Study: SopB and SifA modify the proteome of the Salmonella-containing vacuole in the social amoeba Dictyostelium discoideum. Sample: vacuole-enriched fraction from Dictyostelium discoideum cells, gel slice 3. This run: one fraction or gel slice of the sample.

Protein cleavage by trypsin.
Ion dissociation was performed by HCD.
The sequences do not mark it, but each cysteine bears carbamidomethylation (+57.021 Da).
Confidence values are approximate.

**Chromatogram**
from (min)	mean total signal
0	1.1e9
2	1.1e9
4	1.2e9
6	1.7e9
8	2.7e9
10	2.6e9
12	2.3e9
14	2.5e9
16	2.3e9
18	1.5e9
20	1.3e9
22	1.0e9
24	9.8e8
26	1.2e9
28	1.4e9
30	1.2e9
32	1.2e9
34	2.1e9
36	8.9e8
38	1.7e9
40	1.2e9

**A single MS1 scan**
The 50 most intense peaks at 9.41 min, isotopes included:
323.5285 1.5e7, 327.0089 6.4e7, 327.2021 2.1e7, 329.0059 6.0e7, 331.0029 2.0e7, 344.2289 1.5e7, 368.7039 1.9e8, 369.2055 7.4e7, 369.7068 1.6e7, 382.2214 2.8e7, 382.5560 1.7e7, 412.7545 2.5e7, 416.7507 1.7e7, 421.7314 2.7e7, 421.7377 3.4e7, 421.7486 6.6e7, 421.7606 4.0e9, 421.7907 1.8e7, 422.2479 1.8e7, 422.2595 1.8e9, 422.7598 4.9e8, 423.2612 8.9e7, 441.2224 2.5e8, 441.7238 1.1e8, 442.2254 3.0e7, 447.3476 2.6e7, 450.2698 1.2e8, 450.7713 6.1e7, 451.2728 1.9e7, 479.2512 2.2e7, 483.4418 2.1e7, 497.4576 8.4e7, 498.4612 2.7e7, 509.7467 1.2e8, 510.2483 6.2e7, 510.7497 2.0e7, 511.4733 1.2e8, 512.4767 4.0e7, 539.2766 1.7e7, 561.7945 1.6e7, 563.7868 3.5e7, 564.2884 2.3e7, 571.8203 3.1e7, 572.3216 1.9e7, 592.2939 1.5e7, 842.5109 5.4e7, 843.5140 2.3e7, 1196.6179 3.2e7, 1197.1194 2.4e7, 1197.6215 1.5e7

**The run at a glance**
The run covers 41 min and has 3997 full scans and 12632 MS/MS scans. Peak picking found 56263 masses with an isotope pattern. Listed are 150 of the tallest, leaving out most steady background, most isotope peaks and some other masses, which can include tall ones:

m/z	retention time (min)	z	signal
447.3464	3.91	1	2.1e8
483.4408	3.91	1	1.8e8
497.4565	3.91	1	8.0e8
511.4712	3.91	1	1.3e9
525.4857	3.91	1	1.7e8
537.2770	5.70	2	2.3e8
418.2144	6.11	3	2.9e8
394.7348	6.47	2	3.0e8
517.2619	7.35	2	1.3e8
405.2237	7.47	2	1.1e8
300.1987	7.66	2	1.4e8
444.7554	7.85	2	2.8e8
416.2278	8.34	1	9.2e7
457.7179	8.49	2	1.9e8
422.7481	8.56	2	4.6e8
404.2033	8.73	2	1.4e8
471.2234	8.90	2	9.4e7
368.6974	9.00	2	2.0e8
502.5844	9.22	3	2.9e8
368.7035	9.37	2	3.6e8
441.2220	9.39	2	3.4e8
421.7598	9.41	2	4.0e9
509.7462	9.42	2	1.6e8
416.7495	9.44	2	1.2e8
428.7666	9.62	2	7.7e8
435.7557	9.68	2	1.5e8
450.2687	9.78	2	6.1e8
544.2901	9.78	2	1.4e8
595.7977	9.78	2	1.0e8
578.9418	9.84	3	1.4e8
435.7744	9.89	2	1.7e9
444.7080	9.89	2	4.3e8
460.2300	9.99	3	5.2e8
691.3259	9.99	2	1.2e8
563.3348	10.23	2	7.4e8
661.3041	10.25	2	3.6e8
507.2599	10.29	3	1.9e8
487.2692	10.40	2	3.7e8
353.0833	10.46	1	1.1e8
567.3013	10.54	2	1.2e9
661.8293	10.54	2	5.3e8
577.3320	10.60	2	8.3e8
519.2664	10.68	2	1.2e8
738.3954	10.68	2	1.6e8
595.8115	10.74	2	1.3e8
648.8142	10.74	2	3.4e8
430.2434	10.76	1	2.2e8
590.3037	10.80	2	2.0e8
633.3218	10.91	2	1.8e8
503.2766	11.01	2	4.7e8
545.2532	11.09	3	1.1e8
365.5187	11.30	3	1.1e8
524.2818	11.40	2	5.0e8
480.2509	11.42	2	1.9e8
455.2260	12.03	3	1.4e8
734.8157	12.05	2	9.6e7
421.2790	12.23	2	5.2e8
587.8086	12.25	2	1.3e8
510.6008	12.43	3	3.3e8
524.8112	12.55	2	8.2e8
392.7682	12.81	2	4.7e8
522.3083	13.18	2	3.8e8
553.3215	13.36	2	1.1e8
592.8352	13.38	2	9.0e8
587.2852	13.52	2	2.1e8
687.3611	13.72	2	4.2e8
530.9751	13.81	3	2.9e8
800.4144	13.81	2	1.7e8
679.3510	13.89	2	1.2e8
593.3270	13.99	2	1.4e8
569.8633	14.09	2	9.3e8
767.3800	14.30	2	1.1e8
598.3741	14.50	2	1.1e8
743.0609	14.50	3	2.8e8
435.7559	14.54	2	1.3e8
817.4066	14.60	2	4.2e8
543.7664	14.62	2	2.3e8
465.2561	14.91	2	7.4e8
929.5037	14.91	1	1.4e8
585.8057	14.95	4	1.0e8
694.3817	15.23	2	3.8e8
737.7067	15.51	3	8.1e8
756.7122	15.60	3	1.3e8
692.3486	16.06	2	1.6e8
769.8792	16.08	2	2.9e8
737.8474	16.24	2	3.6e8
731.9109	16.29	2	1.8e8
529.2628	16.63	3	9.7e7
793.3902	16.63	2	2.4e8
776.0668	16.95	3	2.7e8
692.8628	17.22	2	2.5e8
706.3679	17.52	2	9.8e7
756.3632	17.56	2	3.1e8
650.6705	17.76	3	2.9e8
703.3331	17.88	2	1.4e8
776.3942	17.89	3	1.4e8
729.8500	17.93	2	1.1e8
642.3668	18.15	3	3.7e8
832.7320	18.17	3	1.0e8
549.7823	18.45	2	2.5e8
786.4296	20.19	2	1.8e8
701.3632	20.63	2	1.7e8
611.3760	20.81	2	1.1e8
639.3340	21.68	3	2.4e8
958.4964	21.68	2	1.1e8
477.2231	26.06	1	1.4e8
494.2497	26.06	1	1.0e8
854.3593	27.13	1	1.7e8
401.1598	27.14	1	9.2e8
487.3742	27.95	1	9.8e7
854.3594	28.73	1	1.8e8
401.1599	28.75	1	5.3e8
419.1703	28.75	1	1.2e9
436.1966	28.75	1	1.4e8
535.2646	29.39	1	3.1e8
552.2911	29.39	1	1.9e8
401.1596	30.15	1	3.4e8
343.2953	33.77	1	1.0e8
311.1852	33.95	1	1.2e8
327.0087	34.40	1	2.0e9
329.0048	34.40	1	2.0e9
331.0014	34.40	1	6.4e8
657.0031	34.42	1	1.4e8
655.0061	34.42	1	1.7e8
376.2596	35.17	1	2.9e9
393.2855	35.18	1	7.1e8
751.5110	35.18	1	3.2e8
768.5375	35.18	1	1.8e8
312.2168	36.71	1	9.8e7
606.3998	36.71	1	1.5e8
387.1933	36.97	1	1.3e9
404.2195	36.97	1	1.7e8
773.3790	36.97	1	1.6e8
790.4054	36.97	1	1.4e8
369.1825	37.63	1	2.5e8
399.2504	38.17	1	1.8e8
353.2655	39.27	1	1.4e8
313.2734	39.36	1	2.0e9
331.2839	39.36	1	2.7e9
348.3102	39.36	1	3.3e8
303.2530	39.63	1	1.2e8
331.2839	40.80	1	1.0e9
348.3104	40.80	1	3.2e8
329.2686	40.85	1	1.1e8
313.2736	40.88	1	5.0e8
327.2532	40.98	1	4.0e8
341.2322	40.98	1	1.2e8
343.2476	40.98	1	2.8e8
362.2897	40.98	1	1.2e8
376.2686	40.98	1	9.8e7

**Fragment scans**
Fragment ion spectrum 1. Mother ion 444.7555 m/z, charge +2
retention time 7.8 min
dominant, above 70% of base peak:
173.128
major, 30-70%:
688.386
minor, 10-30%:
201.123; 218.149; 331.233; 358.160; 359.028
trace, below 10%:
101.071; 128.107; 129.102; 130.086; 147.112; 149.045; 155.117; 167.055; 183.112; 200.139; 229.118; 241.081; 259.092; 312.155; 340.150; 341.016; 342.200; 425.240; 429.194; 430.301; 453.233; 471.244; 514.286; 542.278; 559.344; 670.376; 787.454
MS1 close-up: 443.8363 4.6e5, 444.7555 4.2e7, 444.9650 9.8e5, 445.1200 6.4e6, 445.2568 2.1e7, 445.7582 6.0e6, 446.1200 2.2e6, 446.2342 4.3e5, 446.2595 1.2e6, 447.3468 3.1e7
Call: TVEEVLAK
Estimated confidence: 0.99
Other possibilities: nothing close
Ion assignments: y1-H2O+ 129.10, y1-NH3+ 130.09, y1+ 147.11, a2+ 173.13, b2-H2O+ 183.11, y2-H2O+ 200.14, b2+ 201.12, y2+ 218.15, internal-VE 229.12, internal-EE-H2O 241.08, internal-EE 259.09, b3-H2O+ 312.16, y3+ 331.23, internal-VEE-H2O 340.15, internal-EVL 342.20, internal-VEE 358.16, y4+ 430.30, internal-EEVL 471.24, y5+ 559.34, y6-H2O+ 670.38, y6+ 688.39, y7+ 787.45

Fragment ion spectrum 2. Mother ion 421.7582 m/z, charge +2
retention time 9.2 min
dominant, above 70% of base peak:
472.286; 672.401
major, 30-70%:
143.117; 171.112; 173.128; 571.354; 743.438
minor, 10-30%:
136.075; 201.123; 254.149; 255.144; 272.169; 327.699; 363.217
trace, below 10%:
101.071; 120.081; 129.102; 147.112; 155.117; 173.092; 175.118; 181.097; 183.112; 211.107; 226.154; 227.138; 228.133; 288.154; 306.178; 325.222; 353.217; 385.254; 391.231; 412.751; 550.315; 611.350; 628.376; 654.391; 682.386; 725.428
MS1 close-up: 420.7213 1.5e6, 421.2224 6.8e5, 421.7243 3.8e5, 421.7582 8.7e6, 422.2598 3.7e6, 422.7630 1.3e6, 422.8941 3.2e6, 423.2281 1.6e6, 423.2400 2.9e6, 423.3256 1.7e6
Call: VATVSLPR
Estimated confidence: 0.99
Other possibilities: nothing close
Ion assignments: a2+ 143.12, b2+ 171.11, internal-AT 173.09, internal-TV-CO 173.13, y1+ 175.12, internal-TV-H2O 183.11, internal-TV 201.12, y4-NH3++ 228.13, b3-H2O+ 254.15, y2-NH3+ 255.14, y2+ 272.17, internal-TVS 288.15, y6-H2O++ 327.70, b4-H2O+ 353.22, y7-H2O++ 363.22, y3+ 385.25, prec-H2O++ 412.75, y4+ 472.29, y6-H2O+ 654.39, y6+ 672.40, y7-H2O+ 725.43, y7+ 743.44

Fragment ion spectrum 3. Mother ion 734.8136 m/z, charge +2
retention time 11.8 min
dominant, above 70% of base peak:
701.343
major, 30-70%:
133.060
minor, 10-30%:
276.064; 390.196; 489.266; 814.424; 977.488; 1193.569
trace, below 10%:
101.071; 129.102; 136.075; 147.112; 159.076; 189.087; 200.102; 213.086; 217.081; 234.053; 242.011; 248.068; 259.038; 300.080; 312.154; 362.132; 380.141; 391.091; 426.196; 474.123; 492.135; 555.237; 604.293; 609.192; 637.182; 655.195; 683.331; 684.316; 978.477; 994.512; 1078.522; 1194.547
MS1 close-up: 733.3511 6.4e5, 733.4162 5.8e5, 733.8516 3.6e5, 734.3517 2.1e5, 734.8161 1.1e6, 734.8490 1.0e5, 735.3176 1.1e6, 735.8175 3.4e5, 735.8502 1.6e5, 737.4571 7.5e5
Call: DCDTYIPDVNEK
Estimated confidence: 0.99
Other possibilities: nothing close
Ion assignments: y1-H2O+ 129.10, imm Y 136.08, y1+ 147.11, internal-DT-CO 189.09, internal-PD 213.09, internal-DT 217.08, a2+ 248.07, b2+ 276.06, internal-PDV 312.15, internal-DTY-H2O 362.13, internal-DTY 380.14, y3+ 390.20, b3+ 391.09, internal-PDVN 426.20, b4-H2O+ 474.12, y4+ 489.27, b4+ 492.14, internal-PDVNE 555.24, y5+ 604.29, b5-H2O+ 637.18, b5+ 655.20, y6-H2O+ 683.33, y6-NH3+ 684.32, y6+ 701.34, y7+ 814.42, y8+ 977.49, y9+ 1078.52, y10+ 1193.57

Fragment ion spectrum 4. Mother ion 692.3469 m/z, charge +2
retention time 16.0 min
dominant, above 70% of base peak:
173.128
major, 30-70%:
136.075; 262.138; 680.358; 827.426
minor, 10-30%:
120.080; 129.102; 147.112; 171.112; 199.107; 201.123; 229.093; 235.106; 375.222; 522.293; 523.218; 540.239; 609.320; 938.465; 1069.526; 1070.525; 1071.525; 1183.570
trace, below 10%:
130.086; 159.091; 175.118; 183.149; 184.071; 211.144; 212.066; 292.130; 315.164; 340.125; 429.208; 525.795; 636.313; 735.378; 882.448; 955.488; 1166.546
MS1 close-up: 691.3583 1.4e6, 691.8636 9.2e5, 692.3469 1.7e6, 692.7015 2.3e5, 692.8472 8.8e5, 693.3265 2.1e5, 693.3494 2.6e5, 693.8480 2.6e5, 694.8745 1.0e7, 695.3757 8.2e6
Call: SLNNQFASFIDK
Estimated confidence: 0.99
Other possibilities: nothing close
Ion assignments: imm F 120.08, y1-H2O+ 129.10, y1-NH3+ 130.09, y1+ 147.11, a2+ 173.13, b2+ 201.12, internal-NN 229.09, internal-SF 235.11, y2+ 262.14, b3+ 315.16, y3+ 375.22, b4+ 429.21, y4+ 522.29, b5-NH3+ 540.24, y5+ 609.32, y6+ 680.36, y7+ 827.43, y8-NH3+ 938.47, y8+ 955.49, y9+ 1069.53, y9+ M+1 1070.53, y10-NH3+ 1166.55, y10+ 1183.57

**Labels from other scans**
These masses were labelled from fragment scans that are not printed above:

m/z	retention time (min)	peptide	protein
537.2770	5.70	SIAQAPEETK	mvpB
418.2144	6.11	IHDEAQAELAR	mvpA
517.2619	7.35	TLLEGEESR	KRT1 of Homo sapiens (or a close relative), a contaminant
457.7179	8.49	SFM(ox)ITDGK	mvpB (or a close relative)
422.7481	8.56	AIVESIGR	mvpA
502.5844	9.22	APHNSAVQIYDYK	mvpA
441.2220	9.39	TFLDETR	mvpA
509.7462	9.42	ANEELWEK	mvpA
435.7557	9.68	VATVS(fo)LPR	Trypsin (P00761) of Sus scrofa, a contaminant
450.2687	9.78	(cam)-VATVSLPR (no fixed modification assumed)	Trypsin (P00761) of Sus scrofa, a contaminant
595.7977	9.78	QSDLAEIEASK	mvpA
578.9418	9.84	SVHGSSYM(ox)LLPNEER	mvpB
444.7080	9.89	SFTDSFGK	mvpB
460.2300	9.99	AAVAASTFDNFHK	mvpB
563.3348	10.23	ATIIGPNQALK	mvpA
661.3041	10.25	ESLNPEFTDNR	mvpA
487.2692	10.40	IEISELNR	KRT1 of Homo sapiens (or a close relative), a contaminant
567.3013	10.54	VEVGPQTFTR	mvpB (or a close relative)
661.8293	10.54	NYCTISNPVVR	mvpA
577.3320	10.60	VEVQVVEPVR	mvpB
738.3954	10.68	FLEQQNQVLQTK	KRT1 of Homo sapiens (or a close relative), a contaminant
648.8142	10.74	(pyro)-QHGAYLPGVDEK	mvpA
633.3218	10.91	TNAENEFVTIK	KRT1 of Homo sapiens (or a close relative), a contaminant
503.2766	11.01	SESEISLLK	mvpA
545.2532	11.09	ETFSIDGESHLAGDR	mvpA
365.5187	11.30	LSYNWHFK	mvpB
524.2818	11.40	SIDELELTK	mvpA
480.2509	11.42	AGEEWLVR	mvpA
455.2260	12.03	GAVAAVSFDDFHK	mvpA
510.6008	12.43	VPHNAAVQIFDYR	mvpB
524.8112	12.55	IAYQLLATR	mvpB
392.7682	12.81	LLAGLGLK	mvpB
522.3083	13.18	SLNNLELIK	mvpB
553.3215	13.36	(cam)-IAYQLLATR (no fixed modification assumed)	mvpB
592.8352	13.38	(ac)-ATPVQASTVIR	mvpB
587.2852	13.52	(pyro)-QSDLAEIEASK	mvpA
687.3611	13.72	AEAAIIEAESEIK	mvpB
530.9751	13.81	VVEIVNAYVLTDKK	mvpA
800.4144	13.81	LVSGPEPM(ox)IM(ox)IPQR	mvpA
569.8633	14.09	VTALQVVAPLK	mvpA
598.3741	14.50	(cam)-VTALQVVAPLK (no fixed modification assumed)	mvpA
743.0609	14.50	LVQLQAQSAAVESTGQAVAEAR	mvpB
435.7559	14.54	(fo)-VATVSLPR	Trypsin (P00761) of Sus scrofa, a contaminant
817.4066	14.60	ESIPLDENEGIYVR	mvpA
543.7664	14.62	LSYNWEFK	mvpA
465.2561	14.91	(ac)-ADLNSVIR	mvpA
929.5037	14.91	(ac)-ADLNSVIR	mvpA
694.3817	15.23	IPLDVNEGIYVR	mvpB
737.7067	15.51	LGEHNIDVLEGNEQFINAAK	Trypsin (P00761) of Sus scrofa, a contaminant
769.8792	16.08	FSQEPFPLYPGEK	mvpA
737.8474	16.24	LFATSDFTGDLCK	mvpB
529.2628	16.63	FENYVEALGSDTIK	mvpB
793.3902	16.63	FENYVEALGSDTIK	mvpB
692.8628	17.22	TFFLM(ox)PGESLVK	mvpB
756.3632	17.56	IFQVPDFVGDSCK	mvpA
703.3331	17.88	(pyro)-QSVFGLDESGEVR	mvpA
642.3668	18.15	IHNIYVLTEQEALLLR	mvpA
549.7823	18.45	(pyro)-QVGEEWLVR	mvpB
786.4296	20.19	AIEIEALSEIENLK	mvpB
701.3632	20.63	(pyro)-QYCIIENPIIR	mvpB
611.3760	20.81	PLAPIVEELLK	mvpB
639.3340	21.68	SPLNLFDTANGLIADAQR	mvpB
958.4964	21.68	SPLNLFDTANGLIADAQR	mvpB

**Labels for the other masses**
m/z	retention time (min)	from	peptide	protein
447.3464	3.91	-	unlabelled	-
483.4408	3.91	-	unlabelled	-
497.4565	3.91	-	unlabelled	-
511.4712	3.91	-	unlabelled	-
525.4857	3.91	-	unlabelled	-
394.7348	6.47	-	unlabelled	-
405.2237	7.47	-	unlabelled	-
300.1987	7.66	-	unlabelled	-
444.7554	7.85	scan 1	TVEEVLAK	mvpA
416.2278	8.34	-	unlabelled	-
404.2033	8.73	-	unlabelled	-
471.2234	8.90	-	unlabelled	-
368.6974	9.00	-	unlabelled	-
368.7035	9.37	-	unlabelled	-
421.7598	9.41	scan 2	VATVSLPR	Trypsin (P00761) of Sus scrofa, a contaminant
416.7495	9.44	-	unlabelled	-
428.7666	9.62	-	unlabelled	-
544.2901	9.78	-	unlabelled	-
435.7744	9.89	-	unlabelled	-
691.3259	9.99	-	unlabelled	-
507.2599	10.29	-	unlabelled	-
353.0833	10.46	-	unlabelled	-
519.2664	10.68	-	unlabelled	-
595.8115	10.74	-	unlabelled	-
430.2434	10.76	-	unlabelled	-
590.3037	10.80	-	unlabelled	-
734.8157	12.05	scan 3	DCDTYIPDVNEK	mvpB
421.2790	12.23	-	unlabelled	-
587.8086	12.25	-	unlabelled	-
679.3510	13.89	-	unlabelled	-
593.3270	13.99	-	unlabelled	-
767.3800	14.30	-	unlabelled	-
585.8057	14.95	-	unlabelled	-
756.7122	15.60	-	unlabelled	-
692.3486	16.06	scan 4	SLNNQFASFIDK	KRT1 of Homo sapiens (or a close relative), a contaminant
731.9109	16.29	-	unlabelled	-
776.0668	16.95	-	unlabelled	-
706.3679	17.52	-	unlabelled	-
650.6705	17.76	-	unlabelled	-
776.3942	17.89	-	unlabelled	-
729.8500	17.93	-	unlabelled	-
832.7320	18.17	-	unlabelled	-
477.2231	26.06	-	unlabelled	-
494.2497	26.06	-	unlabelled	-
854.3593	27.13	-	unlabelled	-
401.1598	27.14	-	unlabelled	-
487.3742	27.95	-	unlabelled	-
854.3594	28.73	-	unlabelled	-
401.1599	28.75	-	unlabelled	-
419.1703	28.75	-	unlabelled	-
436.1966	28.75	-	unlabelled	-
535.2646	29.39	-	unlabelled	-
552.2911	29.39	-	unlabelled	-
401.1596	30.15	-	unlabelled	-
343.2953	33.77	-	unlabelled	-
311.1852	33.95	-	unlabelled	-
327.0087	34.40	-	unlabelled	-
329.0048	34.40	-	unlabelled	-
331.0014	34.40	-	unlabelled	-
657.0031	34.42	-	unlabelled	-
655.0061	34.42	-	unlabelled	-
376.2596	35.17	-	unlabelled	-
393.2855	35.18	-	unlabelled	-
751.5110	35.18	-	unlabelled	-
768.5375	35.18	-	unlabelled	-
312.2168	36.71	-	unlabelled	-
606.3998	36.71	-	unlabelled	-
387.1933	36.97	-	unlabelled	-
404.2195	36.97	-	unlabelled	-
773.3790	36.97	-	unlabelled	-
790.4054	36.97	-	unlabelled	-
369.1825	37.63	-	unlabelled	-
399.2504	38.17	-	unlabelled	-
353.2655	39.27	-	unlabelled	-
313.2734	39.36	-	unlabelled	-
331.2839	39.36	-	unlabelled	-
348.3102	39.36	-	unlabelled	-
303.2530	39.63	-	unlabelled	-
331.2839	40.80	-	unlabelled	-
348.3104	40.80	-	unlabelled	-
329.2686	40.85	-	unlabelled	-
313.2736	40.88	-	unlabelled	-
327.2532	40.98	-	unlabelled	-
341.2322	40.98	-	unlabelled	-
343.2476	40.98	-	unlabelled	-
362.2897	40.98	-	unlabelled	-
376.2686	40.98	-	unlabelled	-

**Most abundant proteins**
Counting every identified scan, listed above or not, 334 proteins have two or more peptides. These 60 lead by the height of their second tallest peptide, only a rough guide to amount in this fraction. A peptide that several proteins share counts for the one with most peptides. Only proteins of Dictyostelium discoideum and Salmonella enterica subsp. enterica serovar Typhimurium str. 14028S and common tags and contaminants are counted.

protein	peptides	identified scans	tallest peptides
Major vault protein beta (mvpB, P54659)	80	292	1.2e9 9.0e8 8.3e8
Trypsin (P00761, Sus scrofa), a common contaminant	12	34	4.0e9 8.1e8 7.0e8
Major vault protein alpha (mvpA, P34118)	76	248	9.3e8 7.4e8 7.4e8
Keratin, type II cytoskeletal 1 (KRT1, P04264, Homo sapiens), a common contaminant	35	85	3.7e8 1.8e8 1.6e8
Keratin, type I cytoskeletal 10 (KRT10, P13645, Homo sapiens), a common contaminant	29	60	1.6e8 9.2e7 6.1e7
Elongation factor 1-alpha (eef1a1, P0CT31)	8	11	1.0e8 7.4e7 1.5e7
Keratin, type II cytoskeletal 2 epidermal (KRT2, P35908, Homo sapiens), a common contaminant	30	49	7.7e7 5.8e7 4.4e7
Glutamate dehydrogenase 2 (glud2, Q54VI3)	39	66	4.1e7 3.2e7 3.0e7
Putative bifunctional amine oxidase DDB_G0291301 (DDB_G0291301, Q54EW2)	28	40	4.9e7 3.2e7 3.0e7
Elongation factor 2 (efbA, P15112)	18	20	4.5e7 3.2e7 2.6e7
Ubiquitin-ribosomal protein eL40 fusion protein (ubqB, P14794) (or a close relative)	3	3	3.5e7 3.1e7 4.8e6
Myosin-2 heavy chain (mhcA, P08799)	74	104	3.7e7 3.0e7 2.9e7
Keratin, type I cytoskeletal 9 (KRT9, P35527, Homo sapiens), a common contaminant	24	31	8.1e7 2.8e7 2.4e7
2-oxoglutarate dehydrogenase, mitochondrial (ogdh, Q54JE4)	29	33	3.2e7 2.7e7 2.5e7
Uncharacterized protein (DDB_G0273247, Q557C7)	38	38	2.5e7 2.4e7 1.7e7
Bifunctional protein argC, mitochondrial (argC, Q54M18)	23	29	2.8e7 2.4e7 2.0e7
Endoplasmin homolog (grp94, Q9NKX1)	24	28	2.4e7 2.3e7 2.2e7
Clustered mitochondria protein homolog (clua, O15818)	31	39	2.6e7 2.0e7 1.4e7
PDZ domain-containing protein (sort1, Q54GL5)	16	25	2.2e7 2.0e7 1.7e7
Vacuolar proton translocating ATPase 100 kDa subunit (vatM, Q54E04)	17	24	2.3e7 2.0e7 1.5e7
ATP synthase subunit alpha, mitochondrial (atp1, Q9XPJ9)	16	24	3.2e7 2.0e7 1.0e7
RING finger protein 17 (snd1, Q54WH0)	26	33	2.3e7 1.9e7 1.9e7
Lysosome membrane protein 2-B (lmpB, Q9BKJ9)	23	31	2.3e7 1.9e7 1.4e7
Bifunctional purine synthesis protein purC/E (purC/E, Q54QE4)	27	39	2.4e7 1.8e7 1.7e7
Protein CARMIL (carmil, Q95VZ3)	32	35	1.9e7 1.8e7 1.4e7
Major actin (act1, P07830) (or a close relative)	10	11	1.9e7 1.8e7 1.4e7
Alpha-actinin A (abpA, P05095)	23	29	2.3e7 1.7e7 1.7e7
Keratin, type I cytoskeletal 14 (KRT14, P02533, Homo sapiens), a common contaminant	13	14	3.0e7 1.6e7 1.4e7
ATP synthase F(1) complex catalytic subunit beta, mitochondrial (atp5f1b, Q55CS9)	14	16	1.5e7 1.5e7 8.9e6
Multifunctional protein pyr1-3 (pyr1-3, P20054)	39	42	1.5e7 1.4e7 1.2e7
IPT/TIG domain-containing protein (DDB_G0281967, Q54T73)	14	16	1.5e7 1.4e7 1.1e7
Glycoprotein 130 (gp130, Q95US4)	9	15	1.7e7 1.4e7 8.4e6
Glycine dehydrogenase (decarboxylating), mitochondrial (gcvP, Q54KM7)	10	11	1.4e7 1.4e7 7.5e6
NACHT domain-containing protein (DDB_G0293032, Q54CE3)	25	27	1.3e7 1.3e7 1.1e7
Tetratricopeptide-like helical domain-containing protein (DDB_G0275075, Q869X1)	20	23	2.1e7 1.3e7 7.8e6
Gp138 (GP138C, O96070)	7	7	2.2e7 1.3e7 3.9e6
Protein pirA (pirA, Q6UK63)	33	37	1.9e7 1.2e7 1.1e7
Zipper-like domain-containing protein (zipA, Q54L07)	31	36	3.5e7 1.2e7 1.1e7
Uncharacterized protein (DDB_G0283127, Q54RI2)	2	2	1.4e7 1.2e7
Eukaryotic translation initiation factor 3 subunit A (eif3A, Q86B20)	18	20	1.7e7 1.1e7 8.1e6
Nck-associated protein 1 homolog (napA, Q869Q3)	25	26	1.6e7 1.0e7 8.9e6
Keratin, type II cytoskeletal 6A (KRT6A, P02538, Homo sapiens), a common contaminant	13	16	1.2e7 1.0e7 6.4e6
Formin-A (forA, Q54WH2)	23	25	1.2e7 9.5e6 8.5e6
Mitochondrial substrate carrier family protein ancA (ancA, O97470)	10	11	1.8e7 9.4e6 7.4e6
RNA polymerase II degradation factor 1 (DDB_G0270388, Q55BS4)	7	10	1.6e7 9.4e6 2.9e6
Luminal-binding protein 1 (bip1-1, Q556U6)	17	18	1.3e7 9.3e6 8.1e6
Dynamin-like protein A (dlpA, Q55F94)	16	17	1.1e7 8.8e6 7.3e6
WD40 repeat-containing protein (DDB_G0293070, Q54CB5)	44	48	1.3e7 8.7e6 6.9e6
DUF4460 domain-containing protein (DDB_G0277327, Q86K67)	20	20	8.8e6 8.6e6 7.2e6
AP-2 complex subunit alpha-2 (ap2a1-1, Q86KI1)	14	15	1.0e7 8.5e6 8.2e6
Large ribosomal subunit protein uL3 (rpl3, P34113)	4	4	1.1e7 8.4e6 2.8e6
Uncharacterized abhydrolase domain-containing protein DDB_G0269086 (DDB_G0269086, Q55EQ3)	9	12	1.6e7 7.8e6 5.0e6
Large ribosomal subunit protein uL4 (rpl4, Q54Z69)	5	5	8.0e6 7.6e6 3.5e6
Large ribosomal subunit protein uL10 (rplp0, P22685)	4	4	1.3e7 7.5e6 7.1e6
Large ribosomal subunit protein eL6 (rpl6, Q54D63)	8	9	2.2e7 7.0e6 3.8e6
Myosin IE heavy chain (myoE, Q03479)	12	13	9.2e6 6.8e6 5.3e6
Myosin ID heavy chain (myoD, P34109)	20	20	1.6e7 6.6e6 6.5e6
AP-1 complex subunit beta (ap1b1, Q54X82)	13	13	9.2e6 6.4e6 5.9e6
Uncharacterized protein (DDB_G0291175, Q54F09)	27	27	7.6e6 6.2e6 5.7e6
Eukaryotic translation initiation factor 3 subunit C (eif3C, Q54X97)	11	14	6.8e6 6.2e6 5.4e6